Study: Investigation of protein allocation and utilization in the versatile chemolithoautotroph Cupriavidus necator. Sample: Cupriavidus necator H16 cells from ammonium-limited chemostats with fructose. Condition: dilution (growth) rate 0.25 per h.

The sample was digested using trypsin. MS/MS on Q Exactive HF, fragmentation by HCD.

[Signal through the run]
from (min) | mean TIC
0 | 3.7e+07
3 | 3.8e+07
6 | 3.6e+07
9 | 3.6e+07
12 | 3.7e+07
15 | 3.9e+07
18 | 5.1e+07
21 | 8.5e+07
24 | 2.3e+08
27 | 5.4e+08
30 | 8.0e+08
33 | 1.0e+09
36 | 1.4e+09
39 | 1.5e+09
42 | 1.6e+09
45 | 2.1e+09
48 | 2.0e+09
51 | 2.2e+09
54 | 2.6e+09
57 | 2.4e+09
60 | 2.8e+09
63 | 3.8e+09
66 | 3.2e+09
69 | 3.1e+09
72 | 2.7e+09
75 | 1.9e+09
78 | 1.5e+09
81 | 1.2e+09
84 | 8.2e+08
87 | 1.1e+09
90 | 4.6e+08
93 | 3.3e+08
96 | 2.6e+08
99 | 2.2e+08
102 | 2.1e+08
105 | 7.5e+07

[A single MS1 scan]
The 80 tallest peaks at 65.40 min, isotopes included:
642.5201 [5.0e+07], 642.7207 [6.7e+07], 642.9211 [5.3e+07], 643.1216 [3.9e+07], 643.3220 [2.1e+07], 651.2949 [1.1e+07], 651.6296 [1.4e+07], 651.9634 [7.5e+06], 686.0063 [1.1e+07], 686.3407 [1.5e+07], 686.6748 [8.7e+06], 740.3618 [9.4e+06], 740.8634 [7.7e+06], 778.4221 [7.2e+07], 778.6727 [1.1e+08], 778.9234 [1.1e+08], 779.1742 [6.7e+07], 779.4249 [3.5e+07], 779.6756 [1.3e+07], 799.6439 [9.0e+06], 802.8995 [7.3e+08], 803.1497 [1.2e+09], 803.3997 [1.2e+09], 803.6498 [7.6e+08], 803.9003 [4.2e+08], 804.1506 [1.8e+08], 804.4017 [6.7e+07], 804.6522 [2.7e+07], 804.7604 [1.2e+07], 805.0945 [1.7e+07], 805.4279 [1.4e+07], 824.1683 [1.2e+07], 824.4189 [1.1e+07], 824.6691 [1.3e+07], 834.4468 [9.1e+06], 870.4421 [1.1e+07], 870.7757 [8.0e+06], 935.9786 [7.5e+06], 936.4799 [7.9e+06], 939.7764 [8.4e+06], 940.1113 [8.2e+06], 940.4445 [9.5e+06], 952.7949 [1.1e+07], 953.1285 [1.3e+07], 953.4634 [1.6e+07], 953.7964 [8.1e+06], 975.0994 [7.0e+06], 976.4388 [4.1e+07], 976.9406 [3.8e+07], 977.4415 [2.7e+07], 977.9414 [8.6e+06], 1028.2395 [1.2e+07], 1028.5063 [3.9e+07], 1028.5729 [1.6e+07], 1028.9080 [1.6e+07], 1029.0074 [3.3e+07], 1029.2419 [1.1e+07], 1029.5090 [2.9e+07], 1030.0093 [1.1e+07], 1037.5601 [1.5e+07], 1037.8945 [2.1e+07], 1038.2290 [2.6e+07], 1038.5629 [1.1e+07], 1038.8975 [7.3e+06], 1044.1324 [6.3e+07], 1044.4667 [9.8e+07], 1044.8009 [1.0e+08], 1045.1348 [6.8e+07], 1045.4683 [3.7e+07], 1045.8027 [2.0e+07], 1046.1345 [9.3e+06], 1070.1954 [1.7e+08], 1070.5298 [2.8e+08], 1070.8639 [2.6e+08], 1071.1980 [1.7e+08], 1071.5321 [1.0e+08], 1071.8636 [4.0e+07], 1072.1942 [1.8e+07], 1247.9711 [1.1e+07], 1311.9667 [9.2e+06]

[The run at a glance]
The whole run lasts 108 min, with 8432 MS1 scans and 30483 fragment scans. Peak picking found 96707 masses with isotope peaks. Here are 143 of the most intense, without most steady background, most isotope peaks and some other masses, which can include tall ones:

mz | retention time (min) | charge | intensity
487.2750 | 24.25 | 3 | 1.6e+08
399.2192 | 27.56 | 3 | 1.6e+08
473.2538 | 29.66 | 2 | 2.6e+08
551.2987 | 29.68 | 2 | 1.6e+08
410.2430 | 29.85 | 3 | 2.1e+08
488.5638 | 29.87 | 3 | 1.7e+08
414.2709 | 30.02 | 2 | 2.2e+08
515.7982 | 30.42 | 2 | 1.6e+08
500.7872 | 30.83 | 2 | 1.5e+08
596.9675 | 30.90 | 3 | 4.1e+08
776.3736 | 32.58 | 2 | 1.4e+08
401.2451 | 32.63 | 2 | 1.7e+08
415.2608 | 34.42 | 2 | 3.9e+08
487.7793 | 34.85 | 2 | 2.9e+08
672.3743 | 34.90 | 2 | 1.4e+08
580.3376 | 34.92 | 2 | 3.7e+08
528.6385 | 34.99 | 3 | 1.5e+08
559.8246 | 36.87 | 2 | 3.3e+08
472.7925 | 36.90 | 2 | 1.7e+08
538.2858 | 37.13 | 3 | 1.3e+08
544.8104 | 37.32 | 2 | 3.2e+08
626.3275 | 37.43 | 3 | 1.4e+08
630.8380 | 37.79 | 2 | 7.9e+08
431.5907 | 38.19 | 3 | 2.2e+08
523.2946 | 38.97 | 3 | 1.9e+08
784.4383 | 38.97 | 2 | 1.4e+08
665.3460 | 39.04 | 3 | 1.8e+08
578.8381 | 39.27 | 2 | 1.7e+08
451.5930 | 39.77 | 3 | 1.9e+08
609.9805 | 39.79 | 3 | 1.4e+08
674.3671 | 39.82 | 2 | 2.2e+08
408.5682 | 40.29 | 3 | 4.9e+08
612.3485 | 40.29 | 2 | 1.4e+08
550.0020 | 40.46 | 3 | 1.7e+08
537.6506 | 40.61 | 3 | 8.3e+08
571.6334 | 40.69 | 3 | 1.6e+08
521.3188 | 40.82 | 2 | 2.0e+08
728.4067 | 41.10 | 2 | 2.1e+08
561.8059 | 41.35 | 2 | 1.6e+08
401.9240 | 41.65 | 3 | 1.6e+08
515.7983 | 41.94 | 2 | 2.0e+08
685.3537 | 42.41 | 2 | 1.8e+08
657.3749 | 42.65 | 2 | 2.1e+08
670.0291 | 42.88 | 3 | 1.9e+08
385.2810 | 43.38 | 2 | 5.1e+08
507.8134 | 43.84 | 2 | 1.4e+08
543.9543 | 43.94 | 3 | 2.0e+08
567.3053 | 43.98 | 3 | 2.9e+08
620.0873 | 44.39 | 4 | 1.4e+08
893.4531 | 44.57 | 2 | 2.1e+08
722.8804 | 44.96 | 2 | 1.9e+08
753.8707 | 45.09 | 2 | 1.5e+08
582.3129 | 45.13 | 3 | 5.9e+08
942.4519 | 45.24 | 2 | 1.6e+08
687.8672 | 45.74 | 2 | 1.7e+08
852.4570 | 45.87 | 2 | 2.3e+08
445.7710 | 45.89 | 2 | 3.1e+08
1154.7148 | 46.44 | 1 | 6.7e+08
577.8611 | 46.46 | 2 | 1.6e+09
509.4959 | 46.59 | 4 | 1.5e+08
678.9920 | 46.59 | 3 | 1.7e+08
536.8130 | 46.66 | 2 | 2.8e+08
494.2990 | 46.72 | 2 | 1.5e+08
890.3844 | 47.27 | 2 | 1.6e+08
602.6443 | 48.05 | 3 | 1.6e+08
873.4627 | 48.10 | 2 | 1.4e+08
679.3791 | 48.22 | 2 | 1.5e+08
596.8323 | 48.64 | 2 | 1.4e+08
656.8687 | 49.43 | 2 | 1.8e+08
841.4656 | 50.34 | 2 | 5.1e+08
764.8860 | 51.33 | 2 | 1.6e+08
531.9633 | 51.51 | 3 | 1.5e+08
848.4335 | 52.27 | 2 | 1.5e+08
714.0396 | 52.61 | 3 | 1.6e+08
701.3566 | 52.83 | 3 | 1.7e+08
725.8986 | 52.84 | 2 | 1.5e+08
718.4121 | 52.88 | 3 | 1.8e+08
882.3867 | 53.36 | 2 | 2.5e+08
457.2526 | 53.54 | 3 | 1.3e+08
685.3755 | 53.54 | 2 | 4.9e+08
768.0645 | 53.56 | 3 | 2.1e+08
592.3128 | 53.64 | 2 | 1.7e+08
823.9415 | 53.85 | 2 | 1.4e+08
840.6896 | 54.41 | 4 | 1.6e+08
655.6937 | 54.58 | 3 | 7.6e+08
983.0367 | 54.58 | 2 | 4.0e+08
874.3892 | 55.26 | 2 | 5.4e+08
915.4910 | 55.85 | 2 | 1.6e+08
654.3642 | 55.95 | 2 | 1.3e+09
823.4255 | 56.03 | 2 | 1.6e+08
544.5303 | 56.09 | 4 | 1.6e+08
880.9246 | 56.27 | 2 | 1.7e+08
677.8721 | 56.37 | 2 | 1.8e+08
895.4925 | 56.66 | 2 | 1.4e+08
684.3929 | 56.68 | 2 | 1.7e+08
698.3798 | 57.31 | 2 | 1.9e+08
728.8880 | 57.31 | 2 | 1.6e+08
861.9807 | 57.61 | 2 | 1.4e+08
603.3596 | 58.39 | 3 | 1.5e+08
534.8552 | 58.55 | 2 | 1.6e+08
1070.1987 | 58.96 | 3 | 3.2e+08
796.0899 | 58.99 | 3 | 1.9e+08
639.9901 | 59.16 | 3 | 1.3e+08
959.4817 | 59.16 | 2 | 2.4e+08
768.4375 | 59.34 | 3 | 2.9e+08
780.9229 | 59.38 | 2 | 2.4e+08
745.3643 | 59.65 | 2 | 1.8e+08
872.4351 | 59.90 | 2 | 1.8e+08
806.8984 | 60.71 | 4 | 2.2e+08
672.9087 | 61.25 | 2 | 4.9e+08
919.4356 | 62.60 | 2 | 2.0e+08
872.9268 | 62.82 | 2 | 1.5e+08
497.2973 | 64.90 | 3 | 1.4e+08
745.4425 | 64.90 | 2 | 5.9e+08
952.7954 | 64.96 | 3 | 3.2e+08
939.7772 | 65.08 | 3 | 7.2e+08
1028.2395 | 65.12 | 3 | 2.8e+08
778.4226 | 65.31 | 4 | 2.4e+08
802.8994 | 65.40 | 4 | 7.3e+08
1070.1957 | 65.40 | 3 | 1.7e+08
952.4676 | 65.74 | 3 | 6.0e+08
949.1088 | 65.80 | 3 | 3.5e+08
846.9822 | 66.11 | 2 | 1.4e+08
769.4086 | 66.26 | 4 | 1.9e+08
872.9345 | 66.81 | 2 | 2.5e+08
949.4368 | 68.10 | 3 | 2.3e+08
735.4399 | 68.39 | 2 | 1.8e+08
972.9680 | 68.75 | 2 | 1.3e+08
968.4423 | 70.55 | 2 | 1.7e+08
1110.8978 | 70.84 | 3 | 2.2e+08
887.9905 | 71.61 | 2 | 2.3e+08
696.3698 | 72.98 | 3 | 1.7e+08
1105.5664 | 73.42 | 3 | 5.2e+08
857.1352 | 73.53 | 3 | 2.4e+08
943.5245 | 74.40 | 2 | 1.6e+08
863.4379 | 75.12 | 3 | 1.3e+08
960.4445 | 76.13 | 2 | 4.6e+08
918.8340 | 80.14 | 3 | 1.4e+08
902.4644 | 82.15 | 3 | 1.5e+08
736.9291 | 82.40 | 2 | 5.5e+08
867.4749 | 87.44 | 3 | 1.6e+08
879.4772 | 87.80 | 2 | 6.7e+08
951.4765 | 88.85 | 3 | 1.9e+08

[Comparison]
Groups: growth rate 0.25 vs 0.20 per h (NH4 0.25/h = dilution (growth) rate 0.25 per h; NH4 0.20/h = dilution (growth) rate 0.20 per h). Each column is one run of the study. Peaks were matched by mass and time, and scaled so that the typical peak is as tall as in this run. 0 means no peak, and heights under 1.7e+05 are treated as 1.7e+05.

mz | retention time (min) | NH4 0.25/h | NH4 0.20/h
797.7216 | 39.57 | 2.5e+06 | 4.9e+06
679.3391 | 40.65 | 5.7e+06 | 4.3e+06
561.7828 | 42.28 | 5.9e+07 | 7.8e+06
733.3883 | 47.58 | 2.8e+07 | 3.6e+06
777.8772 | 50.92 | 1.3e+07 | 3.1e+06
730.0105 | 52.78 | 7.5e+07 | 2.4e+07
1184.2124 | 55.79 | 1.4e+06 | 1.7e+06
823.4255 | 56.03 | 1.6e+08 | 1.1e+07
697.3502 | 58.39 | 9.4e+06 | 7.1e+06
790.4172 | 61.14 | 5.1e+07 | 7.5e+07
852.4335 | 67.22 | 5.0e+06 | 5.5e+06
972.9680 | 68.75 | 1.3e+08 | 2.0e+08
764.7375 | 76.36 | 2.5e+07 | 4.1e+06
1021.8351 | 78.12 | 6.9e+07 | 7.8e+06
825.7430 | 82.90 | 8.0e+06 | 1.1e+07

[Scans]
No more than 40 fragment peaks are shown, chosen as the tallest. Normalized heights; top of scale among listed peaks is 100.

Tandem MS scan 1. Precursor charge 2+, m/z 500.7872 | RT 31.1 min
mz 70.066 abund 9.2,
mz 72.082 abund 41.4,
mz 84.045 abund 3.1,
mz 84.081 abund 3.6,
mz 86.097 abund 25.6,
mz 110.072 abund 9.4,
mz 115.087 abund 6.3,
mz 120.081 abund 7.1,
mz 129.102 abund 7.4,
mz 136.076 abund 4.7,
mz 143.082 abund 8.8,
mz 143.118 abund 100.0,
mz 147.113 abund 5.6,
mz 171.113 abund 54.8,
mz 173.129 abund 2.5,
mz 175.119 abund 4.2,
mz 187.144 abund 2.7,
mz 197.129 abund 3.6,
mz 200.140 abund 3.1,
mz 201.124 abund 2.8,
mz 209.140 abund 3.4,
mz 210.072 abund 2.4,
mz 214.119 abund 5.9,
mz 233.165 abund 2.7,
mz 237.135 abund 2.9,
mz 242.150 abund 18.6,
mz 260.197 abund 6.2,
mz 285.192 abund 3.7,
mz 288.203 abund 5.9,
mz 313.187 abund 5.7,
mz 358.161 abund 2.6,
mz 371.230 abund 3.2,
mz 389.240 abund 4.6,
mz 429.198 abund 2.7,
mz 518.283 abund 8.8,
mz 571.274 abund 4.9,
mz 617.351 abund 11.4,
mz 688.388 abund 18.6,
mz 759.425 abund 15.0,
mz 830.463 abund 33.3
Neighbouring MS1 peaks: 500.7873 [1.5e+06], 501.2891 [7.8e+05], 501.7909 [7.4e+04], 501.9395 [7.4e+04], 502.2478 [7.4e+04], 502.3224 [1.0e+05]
Explained peaks: y(1) = 147.11 | y(2) = 260.20 | y(3) = 389.24 | y(4) = 518.28 | y(5) = 617.35 | y(6) = 688.39 | y(7) = 759.43 | y(8) = 830.46 | b(2) = 171.11 | b(3) = 242.15 | b(4) = 313.19 | y(1)-H2O = 129.10 | y(3)-H2O = 371.23 | a(2) = 143.12 | a(4) = 285.19 | int AA-CO = 115.09 | int AA = 143.08 | int AAA = 214.12 | int VEE = 358.16 | int AVEE = 429.20 | imm. V = 72.08 | imm. E-H2O = 84.05 | imm. K-NH3 = 84.08 | imm. L/I = 86.10
Peptide: AVAAAVEELK [confident, 99%]

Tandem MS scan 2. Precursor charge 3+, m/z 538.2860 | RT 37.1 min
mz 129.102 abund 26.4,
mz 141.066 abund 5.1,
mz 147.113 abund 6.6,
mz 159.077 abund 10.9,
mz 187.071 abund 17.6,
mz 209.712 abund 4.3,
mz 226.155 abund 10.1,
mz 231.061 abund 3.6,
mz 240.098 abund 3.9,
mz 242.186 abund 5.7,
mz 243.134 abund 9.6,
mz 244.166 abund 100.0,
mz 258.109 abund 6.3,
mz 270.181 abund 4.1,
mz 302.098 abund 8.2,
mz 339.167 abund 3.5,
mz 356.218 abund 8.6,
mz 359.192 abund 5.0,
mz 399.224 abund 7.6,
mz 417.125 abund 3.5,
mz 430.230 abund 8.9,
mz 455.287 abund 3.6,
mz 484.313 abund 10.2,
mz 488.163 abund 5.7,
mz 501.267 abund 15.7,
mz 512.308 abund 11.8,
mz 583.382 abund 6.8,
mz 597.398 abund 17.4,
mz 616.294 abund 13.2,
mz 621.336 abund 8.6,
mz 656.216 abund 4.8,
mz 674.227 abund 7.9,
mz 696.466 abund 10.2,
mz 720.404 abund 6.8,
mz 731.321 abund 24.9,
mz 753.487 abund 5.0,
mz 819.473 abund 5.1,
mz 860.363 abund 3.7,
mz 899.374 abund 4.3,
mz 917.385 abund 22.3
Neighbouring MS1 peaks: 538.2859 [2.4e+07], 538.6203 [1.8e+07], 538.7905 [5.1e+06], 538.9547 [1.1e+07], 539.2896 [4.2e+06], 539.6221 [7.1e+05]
Explained peaks: y(1) = 147.11 | y(2) = 244.17 | y(3) = 359.19 | y(4) = 430.23 | y(5) = 501.27 | y(6) = 616.29 | y(7) = 731.32 | y(8) = 860.36 | y(9) = 917.39 | b(2) = 242.19 | b(4) = 484.31 | b(5) = 597.40 | b(6) = 696.47 | b(7) = 753.49 | y(1)-H2O = 129.10 | y(2)-H2O = 226.16 | y(9)-H2O = 899.37 | int GE-CO = 159.08 | int GE = 187.07 | int DD = 231.06 | int LE = 243.13 | int DAA = 258.11 | int LVG = 270.18 | int GED = 302.10 | int LEL = 356.22 | int ELVG = 399.22 | int GEDD = 417.13 | int LELV = 455.29
Peptide: IKLELVGEDDAADPK [confident, 99%]

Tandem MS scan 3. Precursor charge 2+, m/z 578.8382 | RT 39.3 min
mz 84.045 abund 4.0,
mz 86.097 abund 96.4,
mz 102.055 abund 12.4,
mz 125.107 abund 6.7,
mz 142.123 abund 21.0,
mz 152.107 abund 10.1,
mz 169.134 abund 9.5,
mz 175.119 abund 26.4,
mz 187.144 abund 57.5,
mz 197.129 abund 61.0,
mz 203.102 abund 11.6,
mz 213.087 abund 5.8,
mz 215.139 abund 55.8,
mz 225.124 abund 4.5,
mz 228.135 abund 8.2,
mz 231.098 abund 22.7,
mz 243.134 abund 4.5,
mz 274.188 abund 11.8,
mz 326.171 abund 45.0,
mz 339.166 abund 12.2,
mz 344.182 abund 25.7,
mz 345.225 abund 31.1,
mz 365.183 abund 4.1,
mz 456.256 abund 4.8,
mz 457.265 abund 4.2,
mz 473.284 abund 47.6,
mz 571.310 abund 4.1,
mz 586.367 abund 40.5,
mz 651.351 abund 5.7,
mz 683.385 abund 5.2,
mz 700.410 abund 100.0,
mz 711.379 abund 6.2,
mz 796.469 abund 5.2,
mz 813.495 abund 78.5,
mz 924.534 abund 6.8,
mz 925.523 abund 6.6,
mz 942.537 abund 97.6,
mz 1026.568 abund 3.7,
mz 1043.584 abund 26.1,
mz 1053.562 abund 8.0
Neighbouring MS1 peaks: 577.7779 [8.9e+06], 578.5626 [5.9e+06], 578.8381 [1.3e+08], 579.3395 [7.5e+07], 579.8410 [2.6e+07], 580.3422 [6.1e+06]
Explained peaks: y(1) = 175.12 | y(2) = 274.19 | y(3) = 345.23 | y(4) = 473.28 | y(5) = 586.37 | y(6) = 700.41 | y(7) = 813.50 | y(8) = 942.54 | y(9) = 1043.58 | b(2) = 215.14 | b(3) = 344.18 | b(4) = 457.27 | b(5) = 571.31 | y(4)-NH3 = 456.26 | y(6)-NH3 = 683.39 | y(7)-NH3 = 796.47 | y(8)-H2O = 924.53 | y(9)-NH3 = 1026.57 | b(2)-H2O = 197.13 | b(3)-H2O = 326.17 | a(2) = 187.14 | int TE-CO = 203.10 | int TE-H2O = 213.09 | int EL-H2O = 225.12 | int LN = 228.14 | int TE = 231.10 | int EL = 243.13 | imm. E-H2O = 84.05 | imm. L/I = 86.10 | imm. E = 102.06
Peptide: LTELNLQAVR [confident, 99%]

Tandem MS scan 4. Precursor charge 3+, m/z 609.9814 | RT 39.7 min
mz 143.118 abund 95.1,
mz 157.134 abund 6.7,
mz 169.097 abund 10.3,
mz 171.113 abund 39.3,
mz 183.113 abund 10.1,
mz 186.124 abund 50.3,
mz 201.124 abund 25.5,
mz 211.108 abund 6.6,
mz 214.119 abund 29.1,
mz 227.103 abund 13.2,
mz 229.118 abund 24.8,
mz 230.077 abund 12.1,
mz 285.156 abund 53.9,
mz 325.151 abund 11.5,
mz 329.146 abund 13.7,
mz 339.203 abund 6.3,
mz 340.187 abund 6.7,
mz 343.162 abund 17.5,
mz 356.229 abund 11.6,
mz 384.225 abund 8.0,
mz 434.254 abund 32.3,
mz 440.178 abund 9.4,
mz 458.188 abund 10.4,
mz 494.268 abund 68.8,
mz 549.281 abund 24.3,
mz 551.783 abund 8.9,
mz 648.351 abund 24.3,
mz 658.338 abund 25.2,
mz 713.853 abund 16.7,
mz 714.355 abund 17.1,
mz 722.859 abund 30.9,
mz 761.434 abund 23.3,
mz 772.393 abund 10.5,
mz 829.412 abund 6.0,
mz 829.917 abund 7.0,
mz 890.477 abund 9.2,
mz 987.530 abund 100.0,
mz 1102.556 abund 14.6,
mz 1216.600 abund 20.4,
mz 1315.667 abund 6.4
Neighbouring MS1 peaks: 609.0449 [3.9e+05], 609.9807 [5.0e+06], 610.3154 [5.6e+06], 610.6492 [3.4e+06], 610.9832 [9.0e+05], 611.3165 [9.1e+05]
Explained peaks: y(3) = 434.25 | y(4) = 549.28 | y(5) = 648.35 | y(6) = 761.43 | y(7) = 890.48 | y(8) = 987.53 | y(8)^2+ = 494.27 | y(9) = 1102.56 | y(9)^2+ = 551.78 | y(10) = 1216.60 | y(11) = 1315.67 | y(11)^2+ = 658.34 | y(12)^2+ = 722.86 | y(13)^2+ = 772.39 | y(14)^2+ = 829.41 | b(2) = 171.11 | b(3) = 285.16 | b(4) = 384.23 | y(12)-H2O^2+ = 713.85 | a(2) = 143.12 | a(4) = 356.23 | int NV-CO = 186.12 | int VE-CO = 201.12 | int VE-H2O = 211.11 | int NV = 214.12 | int PE = 227.10 | int VE = 229.12 | int ND = 230.08 | int NVE-H2O = 325.15 | int VND = 329.15 | int PEL = 340.19 | int NVE = 343.16 | int EVND = 458.19 | y(12)-H2O^2+ iso1 = 714.36 | y(14)^2+ iso1 = 829.92
Peptide: GLNVEVNDPELVDMRK [confident, 99%]

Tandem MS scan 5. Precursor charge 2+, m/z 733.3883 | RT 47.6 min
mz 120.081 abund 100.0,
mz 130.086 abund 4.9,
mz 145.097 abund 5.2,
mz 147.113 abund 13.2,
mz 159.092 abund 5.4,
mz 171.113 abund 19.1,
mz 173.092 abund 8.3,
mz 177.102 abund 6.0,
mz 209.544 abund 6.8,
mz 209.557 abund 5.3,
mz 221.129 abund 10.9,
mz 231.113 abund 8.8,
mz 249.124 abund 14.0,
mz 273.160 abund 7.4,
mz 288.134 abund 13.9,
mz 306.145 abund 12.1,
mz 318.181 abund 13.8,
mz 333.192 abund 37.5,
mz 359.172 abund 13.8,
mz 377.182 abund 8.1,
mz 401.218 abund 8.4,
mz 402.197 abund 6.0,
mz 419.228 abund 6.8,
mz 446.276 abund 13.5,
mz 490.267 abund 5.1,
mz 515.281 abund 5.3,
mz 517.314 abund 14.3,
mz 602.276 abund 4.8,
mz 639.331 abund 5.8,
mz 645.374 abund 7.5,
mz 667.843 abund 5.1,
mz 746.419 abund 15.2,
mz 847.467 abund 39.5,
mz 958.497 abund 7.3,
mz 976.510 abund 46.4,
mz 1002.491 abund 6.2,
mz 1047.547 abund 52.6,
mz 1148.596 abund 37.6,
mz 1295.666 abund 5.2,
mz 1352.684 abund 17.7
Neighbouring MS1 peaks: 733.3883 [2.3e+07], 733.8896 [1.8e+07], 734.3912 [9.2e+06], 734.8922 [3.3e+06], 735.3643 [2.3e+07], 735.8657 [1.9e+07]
Explained peaks: y(1) = 147.11 | y(2) = 333.19 | y(3) = 446.28 | y(4) = 517.31 | y(5) = 645.37 | y(6) = 746.42 | y(7) = 847.47 | y(8) = 976.51 | y(9) = 1047.55 | y(10) = 1148.60 | y(11) = 1295.67 | y(12) = 1352.68 | b(2) = 171.11 | b(3) = 318.18 | b(4) = 419.23 | b(5) = 490.27 | y(1)-NH3 = 130.09 | y(8)-H2O = 958.50 | y(11)-H2O^2+ = 639.33 | y(12)-H2O^2+ = 667.84 | b(4)-H2O = 401.22 | b(10)-H2O = 1002.49 | int TA-CO = 145.10 | int TA = 173.09 | int FT-CO = 221.13 | int FT-H2O = 231.11 | int FT = 249.12 | int GFT-H2O = 288.13 | int GFT = 306.15 | int GFTA = 377.18 | int TTQA = 402.20 | imm. F = 120.08 | imm. W = 159.09
Peptide: IGFTAETTQAIWK [confident, 99%]

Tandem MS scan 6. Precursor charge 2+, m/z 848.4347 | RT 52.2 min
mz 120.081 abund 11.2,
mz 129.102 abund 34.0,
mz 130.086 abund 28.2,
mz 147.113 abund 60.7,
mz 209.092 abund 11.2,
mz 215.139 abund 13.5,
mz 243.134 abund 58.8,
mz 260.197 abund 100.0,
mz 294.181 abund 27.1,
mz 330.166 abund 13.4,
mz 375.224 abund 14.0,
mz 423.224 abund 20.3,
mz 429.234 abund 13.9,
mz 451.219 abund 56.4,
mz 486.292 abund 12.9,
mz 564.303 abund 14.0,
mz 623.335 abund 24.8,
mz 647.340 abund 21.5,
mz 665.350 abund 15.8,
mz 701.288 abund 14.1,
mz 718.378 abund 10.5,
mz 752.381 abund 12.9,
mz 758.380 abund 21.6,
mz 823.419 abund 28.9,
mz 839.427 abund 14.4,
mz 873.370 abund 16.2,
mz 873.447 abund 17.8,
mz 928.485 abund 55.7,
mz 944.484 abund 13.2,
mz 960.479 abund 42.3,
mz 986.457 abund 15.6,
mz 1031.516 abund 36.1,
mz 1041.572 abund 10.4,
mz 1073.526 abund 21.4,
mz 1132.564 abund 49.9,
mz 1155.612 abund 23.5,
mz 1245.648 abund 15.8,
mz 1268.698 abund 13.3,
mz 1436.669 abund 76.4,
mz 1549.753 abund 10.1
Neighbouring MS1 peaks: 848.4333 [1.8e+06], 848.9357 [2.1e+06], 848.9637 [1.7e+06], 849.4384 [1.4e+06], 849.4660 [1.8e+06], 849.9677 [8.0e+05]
Explained peaks: y(1) = 147.11 | y(2) = 260.20 | y(3) = 375.22 | y(5) = 623.34 | y(6) = 752.38 | y(7) = 823.42 | y(8) = 960.48 | y(9) = 1031.52 | y(10) = 1132.56 | y(11) = 1245.65 | b(2) = 209.09 | b(4) = 451.22 | b(5) = 564.30 | b(6) = 665.35 | b(8) = 873.45 | b(9) = 944.48 | b(10) = 1073.53 | b(13) = 1436.67 | b(14) = 1549.75 | y(1)-H2O = 129.10 | y(1)-NH3 = 130.09 | b(6)-H2O = 647.34 | b(7)-H2O = 718.38 | a(3) = 294.18 | a(4) = 423.22 | precursor-H2O^2+ = 839.43 | int LE = 243.13 | imm. F = 120.08
Peptide: [Gln->pyro-Glu]-QPLELTAHAETFDIK [confident, 99%]
Probable second peptide in the scan: ITDVINIGIGGSDLGPR/2 at m/z 848.96, with b(2) = 215.14 | b(3) = 330.17 | b(4) = 429.23 | y(8) = 758.38 | y(10) = 928.49 | y(11) = 1041.57 | y(12) = 1155.61 | y(13) = 1268.70

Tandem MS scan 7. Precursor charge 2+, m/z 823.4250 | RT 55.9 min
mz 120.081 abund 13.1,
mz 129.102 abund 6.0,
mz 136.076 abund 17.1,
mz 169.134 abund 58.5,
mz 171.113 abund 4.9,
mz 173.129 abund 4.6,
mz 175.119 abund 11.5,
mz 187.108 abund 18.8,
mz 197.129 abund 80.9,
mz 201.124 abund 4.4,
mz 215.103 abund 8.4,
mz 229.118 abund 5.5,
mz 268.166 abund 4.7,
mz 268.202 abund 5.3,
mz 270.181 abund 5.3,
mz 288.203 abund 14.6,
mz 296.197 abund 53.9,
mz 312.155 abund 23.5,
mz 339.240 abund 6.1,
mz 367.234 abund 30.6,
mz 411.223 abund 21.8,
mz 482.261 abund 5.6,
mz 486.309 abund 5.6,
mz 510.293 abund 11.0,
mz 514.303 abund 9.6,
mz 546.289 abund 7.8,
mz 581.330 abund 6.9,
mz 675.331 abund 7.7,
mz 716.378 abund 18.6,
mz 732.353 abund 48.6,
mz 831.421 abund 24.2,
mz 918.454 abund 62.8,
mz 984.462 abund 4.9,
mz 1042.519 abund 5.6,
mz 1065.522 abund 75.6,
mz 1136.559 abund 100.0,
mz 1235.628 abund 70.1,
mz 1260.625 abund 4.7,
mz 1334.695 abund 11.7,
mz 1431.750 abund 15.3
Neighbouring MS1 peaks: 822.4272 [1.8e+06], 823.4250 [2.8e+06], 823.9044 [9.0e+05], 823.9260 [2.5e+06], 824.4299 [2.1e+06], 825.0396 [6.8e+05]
Explained peaks: y(1) = 175.12 | y(2) = 288.20 | y(4) = 546.29 | y(5) = 675.33 | y(6) = 732.35 | y(7) = 831.42 | y(8) = 918.45 | y(9) = 1065.52 | y(10) = 1136.56 | y(11) = 1235.63 | y(12) = 1334.70 | y(13) = 1431.75 | y(13)^2+ = 716.38 | b(2) = 215.10 | b(3) = 312.16 | b(4) = 411.22 | b(5) = 510.29 | b(6) = 581.33 | a(2) = 187.11 | int VP-CO = 169.13 | int VA = 171.11 | int VP = 197.13 | int VVA = 270.18 | int VPV = 296.20 | int PVVA = 367.23 | int PVVAF = 514.30 | imm. F = 120.08
Peptide: DVPVVAFSVGEEELR [confident, 99%]

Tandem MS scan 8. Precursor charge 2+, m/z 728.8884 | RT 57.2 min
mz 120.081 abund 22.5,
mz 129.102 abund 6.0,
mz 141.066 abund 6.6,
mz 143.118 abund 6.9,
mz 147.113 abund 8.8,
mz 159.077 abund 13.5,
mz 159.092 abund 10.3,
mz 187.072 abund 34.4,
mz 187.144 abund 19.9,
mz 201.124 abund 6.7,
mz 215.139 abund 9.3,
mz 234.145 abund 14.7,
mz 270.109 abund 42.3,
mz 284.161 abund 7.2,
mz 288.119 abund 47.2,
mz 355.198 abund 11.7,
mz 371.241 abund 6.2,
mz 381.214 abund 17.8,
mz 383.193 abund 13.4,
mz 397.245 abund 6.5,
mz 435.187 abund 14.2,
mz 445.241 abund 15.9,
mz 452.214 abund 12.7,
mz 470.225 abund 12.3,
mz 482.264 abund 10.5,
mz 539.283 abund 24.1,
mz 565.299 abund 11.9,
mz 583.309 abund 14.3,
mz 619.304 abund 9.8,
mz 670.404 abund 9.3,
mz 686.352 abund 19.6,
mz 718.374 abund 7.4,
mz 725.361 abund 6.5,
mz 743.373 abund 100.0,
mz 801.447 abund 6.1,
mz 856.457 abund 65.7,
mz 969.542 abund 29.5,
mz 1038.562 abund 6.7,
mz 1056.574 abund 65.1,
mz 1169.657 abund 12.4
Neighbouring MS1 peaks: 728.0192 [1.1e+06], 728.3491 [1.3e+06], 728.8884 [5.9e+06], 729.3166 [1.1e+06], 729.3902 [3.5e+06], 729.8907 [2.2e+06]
Explained peaks: y(1) = 147.11 | y(2) = 234.15 | y(3) = 381.21 | y(4) = 482.26 | y(5) = 539.28 | y(6) = 686.35 | y(7) = 743.37 | y(8) = 856.46 | y(9) = 969.54 | y(10) = 1056.57 | y(11) = 1169.66 | b(2) = 187.07 | b(3) = 288.12 | y(1)-H2O = 129.10 | y(7)-H2O = 725.36 | y(10)-H2O = 1038.56 | b(3)-H2O = 270.11 | b(4)-H2O = 383.19 | b(5)-H2O = 470.23 | b(6)-H2O = 583.31 | a(2) = 159.08 | int TL-CO = 187.14 | int LS = 201.12 | int TL = 215.14 | imm. F = 120.08
Peptide: GETLSLIGFGTFSK [confident, 99%]

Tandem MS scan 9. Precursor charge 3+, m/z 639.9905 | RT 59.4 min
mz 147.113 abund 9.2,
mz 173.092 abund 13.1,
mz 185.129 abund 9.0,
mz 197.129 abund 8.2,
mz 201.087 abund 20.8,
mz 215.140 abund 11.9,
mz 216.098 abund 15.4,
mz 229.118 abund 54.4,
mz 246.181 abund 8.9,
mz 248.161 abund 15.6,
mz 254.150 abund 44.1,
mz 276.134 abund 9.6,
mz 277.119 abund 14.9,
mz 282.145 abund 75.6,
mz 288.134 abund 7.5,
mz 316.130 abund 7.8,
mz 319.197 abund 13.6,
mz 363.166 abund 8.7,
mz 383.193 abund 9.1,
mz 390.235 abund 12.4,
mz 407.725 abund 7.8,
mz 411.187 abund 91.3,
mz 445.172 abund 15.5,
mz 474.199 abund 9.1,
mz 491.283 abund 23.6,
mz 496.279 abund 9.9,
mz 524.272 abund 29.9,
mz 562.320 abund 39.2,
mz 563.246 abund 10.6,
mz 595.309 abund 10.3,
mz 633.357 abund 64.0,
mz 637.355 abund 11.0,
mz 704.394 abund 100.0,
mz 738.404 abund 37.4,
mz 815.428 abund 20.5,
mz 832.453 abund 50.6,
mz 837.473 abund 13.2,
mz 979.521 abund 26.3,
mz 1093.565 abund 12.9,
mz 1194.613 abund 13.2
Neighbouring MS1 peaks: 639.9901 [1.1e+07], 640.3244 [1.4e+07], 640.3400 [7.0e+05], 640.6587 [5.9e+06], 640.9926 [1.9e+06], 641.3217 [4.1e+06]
Explained peaks: y(1) = 147.11 | y(2) = 248.16 | y(3) = 319.20 | y(4) = 390.24 | y(5) = 491.28 | y(6) = 562.32 | y(7) = 633.36 | y(8) = 704.39 | y(9) = 832.45 | y(10) = 979.52 | y(11) = 1093.57 | y(12) = 1194.61 | b(3) = 282.15 | b(4) = 411.19 | b(5) = 524.27 | b(6) = 595.31 | y(9)-NH3 = 815.43 | y(9)-H2O^2+ = 407.73 | a(3) = 254.15 | a(4) = 383.19 | a(5) = 496.28 | int AT = 173.09 | int IA = 185.13 | int AE = 201.09 | int TN = 216.10 | int VE = 229.12 | int FQ = 276.13 | int TNF = 363.17
Peptide: [Gln->pyro-Glu]-QAVEIAETNFQAAATAATK [confident, 99%]

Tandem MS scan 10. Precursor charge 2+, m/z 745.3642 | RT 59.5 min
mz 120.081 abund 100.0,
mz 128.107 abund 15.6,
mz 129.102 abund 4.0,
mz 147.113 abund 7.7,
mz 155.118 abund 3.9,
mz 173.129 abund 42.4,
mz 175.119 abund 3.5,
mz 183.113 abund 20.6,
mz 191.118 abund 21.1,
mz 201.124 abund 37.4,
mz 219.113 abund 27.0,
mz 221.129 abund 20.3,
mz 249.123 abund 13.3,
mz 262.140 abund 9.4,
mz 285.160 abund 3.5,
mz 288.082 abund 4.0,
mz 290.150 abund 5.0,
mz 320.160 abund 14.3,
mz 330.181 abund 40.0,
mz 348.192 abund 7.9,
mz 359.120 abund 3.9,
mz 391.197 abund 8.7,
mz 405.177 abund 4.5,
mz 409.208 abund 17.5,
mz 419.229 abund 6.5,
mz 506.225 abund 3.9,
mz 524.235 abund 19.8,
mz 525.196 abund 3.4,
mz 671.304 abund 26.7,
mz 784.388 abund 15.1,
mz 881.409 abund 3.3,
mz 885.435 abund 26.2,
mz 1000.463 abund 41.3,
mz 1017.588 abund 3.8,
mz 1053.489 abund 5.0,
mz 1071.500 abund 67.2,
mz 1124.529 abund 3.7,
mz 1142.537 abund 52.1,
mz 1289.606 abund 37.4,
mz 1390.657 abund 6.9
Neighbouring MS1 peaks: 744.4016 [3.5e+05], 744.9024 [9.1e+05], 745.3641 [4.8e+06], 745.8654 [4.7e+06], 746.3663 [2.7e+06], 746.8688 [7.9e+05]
Explained peaks: y(1) = 147.11 | y(2) = 262.14 | y(3) = 409.21 | y(4) = 524.24 | y(5) = 671.30 | y(6) = 784.39 | y(7) = 885.44 | y(8) = 1000.46 | y(9) = 1071.50 | y(10) = 1142.54 | y(11) = 1289.61 | y(12) = 1390.66 | b(2) = 201.12 | b(3) = 348.19 | b(4) = 419.23 | y(1)-H2O = 129.10 | y(3)-H2O = 391.20 | y(4)-H2O = 506.23 | y(9)-H2O = 1053.49 | y(10)-H2O = 1124.53 | b(2)-H2O = 183.11 | b(3)-H2O = 330.18 | a(2) = 173.13 | int FA-CO = 191.12 | int FA = 219.11 | int TF-CO = 221.13 | int TF = 249.12 | int FAA = 290.15 | int TFA = 320.16 | int FAAD = 405.18 | int FDFD = 525.20 | imm. F = 120.08
Peptide: VTFAADTLFDFDK [confident, 99%]

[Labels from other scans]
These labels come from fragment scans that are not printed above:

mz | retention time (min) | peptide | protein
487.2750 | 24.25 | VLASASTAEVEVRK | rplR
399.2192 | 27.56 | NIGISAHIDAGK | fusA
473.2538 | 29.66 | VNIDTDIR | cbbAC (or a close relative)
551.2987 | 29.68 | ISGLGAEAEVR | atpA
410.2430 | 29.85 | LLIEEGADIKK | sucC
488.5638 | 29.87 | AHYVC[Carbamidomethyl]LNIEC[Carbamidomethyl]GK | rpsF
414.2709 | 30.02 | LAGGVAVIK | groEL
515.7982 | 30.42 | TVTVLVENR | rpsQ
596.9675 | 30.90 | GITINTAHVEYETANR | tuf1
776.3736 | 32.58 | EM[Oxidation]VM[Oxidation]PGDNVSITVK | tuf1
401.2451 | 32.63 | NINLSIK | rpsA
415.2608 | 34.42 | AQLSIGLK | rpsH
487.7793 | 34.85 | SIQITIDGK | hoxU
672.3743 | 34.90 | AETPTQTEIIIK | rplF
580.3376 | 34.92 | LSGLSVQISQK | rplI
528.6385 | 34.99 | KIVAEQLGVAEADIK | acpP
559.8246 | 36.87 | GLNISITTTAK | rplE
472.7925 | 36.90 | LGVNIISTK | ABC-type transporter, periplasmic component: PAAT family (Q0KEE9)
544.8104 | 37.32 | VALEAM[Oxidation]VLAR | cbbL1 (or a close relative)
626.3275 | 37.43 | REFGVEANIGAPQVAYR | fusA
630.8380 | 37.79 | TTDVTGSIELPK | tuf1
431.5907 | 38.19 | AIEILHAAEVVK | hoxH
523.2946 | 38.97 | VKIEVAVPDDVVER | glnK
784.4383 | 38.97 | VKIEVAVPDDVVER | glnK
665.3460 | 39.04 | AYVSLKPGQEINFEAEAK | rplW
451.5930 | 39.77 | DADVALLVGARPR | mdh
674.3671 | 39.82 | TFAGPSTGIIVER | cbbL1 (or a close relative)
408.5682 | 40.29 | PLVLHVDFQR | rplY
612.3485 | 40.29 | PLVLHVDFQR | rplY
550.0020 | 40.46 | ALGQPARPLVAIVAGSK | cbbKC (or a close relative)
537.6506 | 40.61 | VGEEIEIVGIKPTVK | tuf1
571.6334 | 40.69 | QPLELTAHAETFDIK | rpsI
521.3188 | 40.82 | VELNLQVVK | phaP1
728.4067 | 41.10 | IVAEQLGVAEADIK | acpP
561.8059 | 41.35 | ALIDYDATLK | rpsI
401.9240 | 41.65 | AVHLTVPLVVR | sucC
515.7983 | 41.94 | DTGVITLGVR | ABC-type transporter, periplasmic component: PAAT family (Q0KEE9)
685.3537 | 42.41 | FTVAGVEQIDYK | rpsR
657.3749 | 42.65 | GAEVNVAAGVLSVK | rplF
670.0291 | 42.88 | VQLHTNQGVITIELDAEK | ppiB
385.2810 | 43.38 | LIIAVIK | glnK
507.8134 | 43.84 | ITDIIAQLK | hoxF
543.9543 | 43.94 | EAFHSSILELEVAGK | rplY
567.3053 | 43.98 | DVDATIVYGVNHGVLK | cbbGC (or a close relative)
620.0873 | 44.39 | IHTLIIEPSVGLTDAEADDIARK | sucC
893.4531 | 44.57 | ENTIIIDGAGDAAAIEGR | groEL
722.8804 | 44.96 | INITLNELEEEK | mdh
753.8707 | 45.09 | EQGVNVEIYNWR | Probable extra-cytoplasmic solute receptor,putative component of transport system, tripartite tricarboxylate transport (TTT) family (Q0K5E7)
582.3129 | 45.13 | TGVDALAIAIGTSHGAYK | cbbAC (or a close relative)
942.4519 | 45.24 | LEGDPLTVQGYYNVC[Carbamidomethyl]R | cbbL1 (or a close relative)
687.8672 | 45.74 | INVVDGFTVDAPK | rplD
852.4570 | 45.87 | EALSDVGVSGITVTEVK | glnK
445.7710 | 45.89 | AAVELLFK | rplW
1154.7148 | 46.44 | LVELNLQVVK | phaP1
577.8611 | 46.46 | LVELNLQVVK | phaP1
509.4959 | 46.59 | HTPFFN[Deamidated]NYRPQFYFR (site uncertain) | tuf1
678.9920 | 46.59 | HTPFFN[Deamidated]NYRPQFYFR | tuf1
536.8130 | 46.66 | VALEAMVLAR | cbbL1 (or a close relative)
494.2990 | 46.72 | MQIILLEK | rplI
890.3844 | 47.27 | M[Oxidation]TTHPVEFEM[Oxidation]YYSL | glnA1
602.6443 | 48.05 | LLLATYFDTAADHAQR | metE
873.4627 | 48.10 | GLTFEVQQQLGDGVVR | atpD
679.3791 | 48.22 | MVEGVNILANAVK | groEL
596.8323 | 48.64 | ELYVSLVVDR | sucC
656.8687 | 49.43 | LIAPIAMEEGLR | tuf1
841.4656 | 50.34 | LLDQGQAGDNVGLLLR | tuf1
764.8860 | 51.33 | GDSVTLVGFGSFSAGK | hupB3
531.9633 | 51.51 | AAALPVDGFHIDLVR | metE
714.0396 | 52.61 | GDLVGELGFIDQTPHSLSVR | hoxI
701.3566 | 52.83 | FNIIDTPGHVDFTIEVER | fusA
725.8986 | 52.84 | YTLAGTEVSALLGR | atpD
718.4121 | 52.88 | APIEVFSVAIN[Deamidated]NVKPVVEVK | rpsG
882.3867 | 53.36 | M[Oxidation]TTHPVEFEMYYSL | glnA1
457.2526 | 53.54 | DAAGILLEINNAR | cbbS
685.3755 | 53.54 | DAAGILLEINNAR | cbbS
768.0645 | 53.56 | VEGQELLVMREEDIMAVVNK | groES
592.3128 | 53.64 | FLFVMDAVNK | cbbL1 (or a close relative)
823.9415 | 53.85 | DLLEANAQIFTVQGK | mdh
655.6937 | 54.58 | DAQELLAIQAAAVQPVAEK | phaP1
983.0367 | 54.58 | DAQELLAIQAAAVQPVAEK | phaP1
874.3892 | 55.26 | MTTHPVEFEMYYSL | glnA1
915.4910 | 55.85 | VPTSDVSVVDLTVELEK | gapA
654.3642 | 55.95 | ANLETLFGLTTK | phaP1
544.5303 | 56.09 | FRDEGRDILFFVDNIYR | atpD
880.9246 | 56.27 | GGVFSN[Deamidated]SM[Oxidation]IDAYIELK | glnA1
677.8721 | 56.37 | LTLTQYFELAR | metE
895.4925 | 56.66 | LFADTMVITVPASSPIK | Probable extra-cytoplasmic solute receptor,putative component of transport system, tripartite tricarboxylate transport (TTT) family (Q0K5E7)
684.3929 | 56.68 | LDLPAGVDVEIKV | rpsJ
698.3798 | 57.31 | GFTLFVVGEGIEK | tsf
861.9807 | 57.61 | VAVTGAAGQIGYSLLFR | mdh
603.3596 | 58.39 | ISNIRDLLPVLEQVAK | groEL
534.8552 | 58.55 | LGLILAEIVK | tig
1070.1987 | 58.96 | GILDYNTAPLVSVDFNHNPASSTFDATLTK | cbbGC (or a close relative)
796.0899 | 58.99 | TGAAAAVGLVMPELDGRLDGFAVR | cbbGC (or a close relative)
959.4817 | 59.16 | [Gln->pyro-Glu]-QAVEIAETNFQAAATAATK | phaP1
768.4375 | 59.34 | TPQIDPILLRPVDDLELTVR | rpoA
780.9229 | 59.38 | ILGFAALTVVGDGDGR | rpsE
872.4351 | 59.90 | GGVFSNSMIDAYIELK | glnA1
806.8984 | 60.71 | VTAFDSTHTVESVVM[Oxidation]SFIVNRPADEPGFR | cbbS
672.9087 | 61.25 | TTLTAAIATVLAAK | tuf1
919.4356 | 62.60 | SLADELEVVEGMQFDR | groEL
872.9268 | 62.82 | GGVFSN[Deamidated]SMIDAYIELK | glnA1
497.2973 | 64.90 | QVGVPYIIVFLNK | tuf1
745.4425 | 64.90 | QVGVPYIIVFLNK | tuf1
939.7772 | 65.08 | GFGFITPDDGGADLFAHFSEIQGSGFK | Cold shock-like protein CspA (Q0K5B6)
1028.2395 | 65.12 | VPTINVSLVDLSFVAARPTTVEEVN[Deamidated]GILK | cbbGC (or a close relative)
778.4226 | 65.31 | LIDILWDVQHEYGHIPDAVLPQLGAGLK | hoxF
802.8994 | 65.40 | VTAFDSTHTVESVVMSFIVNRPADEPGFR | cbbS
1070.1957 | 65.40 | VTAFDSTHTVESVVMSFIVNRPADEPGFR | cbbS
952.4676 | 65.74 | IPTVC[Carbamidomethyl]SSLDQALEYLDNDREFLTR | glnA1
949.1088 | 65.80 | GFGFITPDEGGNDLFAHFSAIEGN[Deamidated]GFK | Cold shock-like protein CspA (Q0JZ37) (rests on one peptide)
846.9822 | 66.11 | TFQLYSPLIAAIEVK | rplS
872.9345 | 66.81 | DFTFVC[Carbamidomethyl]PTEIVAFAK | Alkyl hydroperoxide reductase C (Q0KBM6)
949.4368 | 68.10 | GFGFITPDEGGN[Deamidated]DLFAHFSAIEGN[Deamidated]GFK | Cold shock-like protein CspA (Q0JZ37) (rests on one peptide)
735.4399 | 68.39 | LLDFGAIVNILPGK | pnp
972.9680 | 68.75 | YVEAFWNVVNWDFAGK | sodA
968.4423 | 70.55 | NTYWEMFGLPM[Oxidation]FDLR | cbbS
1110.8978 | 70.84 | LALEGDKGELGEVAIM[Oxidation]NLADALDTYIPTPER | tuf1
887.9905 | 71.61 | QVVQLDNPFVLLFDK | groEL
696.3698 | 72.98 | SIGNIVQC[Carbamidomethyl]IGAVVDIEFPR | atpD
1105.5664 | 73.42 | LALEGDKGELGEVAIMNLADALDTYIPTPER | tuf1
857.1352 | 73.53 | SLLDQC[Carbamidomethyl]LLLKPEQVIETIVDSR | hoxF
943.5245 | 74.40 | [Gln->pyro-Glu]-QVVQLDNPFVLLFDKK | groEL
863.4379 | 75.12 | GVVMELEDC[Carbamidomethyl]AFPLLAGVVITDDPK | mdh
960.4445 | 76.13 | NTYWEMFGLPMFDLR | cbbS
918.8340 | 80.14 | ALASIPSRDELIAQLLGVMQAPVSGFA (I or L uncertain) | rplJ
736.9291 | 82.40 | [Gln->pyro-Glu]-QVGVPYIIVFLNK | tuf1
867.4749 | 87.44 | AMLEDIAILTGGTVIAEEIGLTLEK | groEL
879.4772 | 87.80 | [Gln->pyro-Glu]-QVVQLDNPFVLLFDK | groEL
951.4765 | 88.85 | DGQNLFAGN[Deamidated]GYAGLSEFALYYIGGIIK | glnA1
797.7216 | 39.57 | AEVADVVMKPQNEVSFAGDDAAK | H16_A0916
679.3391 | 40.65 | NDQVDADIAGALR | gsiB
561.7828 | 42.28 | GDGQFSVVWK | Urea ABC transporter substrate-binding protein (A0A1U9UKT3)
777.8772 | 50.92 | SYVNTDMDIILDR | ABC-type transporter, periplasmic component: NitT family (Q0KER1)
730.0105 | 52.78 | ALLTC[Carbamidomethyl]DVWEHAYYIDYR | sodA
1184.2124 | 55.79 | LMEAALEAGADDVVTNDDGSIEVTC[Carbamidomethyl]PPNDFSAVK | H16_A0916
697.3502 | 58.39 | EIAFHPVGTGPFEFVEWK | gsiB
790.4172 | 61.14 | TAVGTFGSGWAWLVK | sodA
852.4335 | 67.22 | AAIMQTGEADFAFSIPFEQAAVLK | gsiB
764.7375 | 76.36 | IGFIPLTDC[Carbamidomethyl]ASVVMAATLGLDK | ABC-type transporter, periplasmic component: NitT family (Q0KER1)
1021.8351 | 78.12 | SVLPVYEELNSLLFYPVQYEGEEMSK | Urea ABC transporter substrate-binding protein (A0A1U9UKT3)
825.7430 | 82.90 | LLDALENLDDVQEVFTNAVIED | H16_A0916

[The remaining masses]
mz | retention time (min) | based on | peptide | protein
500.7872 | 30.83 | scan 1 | AVAAAVEELK | groEL
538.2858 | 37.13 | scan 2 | IKLELVGEDDAADPK | livK2
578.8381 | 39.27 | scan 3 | LTELNLQAVR | phaP3
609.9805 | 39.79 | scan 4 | GLNVEVNDPELVDMRK | hoxU
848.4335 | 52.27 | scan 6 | [Gln->pyro-Glu]-QPLELTAHAETFDIK | rpsI
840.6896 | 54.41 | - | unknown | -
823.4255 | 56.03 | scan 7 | DVPVVAFSVGEEELR | Urea ABC transporter substrate-binding protein (A0A1U9UKT3)
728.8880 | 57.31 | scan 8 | GETLSLIGFGTFSK | hupB2
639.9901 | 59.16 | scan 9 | [Gln->pyro-Glu]-QAVEIAETNFQAAATAATK | phaP1
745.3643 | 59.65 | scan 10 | VTFAADTLFDFDK | OmpA family protein (Q0KDI6)
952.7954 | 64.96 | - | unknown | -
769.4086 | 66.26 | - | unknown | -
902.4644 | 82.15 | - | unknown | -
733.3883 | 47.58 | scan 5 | IGFTAETTQAIWK | ABC-type transporter, periplasmic component: NitT family (Q0KER1)

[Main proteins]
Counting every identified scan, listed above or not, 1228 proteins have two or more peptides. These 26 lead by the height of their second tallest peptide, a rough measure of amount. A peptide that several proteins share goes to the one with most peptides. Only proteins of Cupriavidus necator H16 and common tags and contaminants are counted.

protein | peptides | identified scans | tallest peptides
Phasin (phaP1, Q0KBV4) | 21 | 202 | 1.6e+09 1.3e+09 7.6e+08
Elongation factor Tu (tuf1, Q0K5Z9) | 43 | 335 | 8.3e+08 7.9e+08 5.9e+08
Glutamine synthetase (glnA1, Q0K990) | 55 | 292 | 6.0e+08 5.4e+08 1.9e+08
Ribulose bisphosphate carboxylase small subunit, plasmid (cbbS, Q59102) | 17 | 104 | 7.3e+08 4.9e+08 4.6e+08
Glyceraldehyde-3-phosphate dehydrogenase, chromosomal (cbbGC, P50321) | 28 | 126 | 3.2e+08 2.9e+08 2.8e+08
Chaperonin GroEL (groEL, Q0KDR7) | 42 | 494 | 6.7e+08 2.7e+08 2.2e+08
Fructose-bisphosphate aldolase, chromosomal (cbbAC, Q59100) | 27 | 103 | 5.9e+08 2.6e+08 1.2e+08
NAD-reducing hydrogenase HoxS subunit alpha (hoxF, P22317) | 37 | 78 | 2.4e+08 2.4e+08 1.4e+08
Nitrogen regulatory protein PII (glnK, Q0KEV0) | 7 | 22 | 5.1e+08 2.3e+08 1.9e+08
Ribulose bisphosphate carboxylase large chain, chromosomal (cbbL1, Q0K1E0) | 34 | 206 | 3.2e+08 2.2e+08 1.7e+08
Large ribosomal subunit protein bL25 (rplY, Q0KEP9) | 11 | 37 | 4.9e+08 2.0e+08 5.4e+07
Malate dehydrogenase (mdh, Q0K8F5) | 23 | 78 | 1.9e+08 1.9e+08 1.4e+08
Large ribosomal subunit protein uL23 (rplW, Q0K621) | 8 | 27 | 3.1e+08 1.8e+08 1.1e+08
ABC-type transporter, periplasmic component: PAAT family (H16_A0472, Q0KEE9) | 19 | 53 | 2.0e+08 1.7e+08 5.7e+07
5-methyltetrahydropteroyltriglutamate--homocysteine methyltransferase (metE, Q0K0V6) | 52 | 147 | 1.8e+08 1.6e+08 1.5e+08
Elongation factor G (fusA, Q0K611) | 47 | 137 | 1.7e+08 1.6e+08 1.4e+08
ATP synthase subunit beta (atpD, Q0K5M7) | 32 | 105 | 1.7e+08 1.6e+08 1.5e+08
Succinate--CoA ligase [ADP-forming] subunit beta (sucC, Q0KE75) | 30 | 89 | 2.1e+08 1.6e+08 1.4e+08
Small ribosomal subunit protein uS9 (rpsI, Q0KED8) | 7 | 15 | 1.6e+08 1.6e+08 8.1e+06
Large ribosomal subunit protein bL9 (rplI, Q0K9E8) | 10 | 34 | 3.7e+08 1.5e+08 7.7e+07
Acyl carrier protein (acpP, Q0K8M2) | 8 | 21 | 2.1e+08 1.5e+08 7.6e+07
Probable extra-cytoplasmic solute receptor,putative component of transport system, tripartite tricarboxylate transport (TTT) family (H16_A3718, Q0K5E7) | 26 | 80 | 1.5e+08 1.4e+08 1.2e+08
NAD-reducing hydrogenase HoxS subunit gamma (hoxU, P22318) | 14 | 64 | 2.9e+08 1.4e+08 1.3e+08
Large ribosomal subunit protein uL10 (rplJ, Q0K604) | 17 | 44 | 2.6e+08 1.4e+08 1.0e+08
Large ribosomal subunit protein uL6 (rplF, Q0K634) | 8 | 24 | 2.1e+08 1.4e+08 5.3e+07
30S ribosomal protein S1 (rpsA, Q0KDH6) | 35 | 113 | 1.7e+08 1.3e+08 1.1e+08

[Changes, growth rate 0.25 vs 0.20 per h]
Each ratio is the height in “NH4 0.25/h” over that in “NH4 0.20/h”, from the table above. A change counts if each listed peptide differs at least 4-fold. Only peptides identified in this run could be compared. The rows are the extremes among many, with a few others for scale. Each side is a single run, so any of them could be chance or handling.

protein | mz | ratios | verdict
Urea ABC transporter substrate-binding protein (BJN34_05700, A0A1U9UKT3) | 823.4255, 1021.8351, 561.7828 | 15, 8.8, 7.6 | up in NH4 0.25/h
ABC-type transporter, periplasmic component: NitT family (H16_A0359, Q0KER1) | 733.3883, 764.7375, 777.8772 | 7.8, 6.1, 4.2 | up in NH4 0.25/h
Glutathione-binding protein GsiB (gsiB, A0AAE5ZDG5) | 697.3502, 679.3391, 852.4335 | 1.3, 1.3, 0.91 | no clear difference
Probable transcriptional regulatory protein H16_A0916 (H16_A0916, Q0KD59) | 825.7430, 797.7216, 1184.2124 | 0.73, 0.51, 0.82 | no clear difference
Superoxide dismutase (sodA, Q0KE13) | 972.9680, 730.0105, 790.4172 | 0.65, 3.1, 0.68 | no clear difference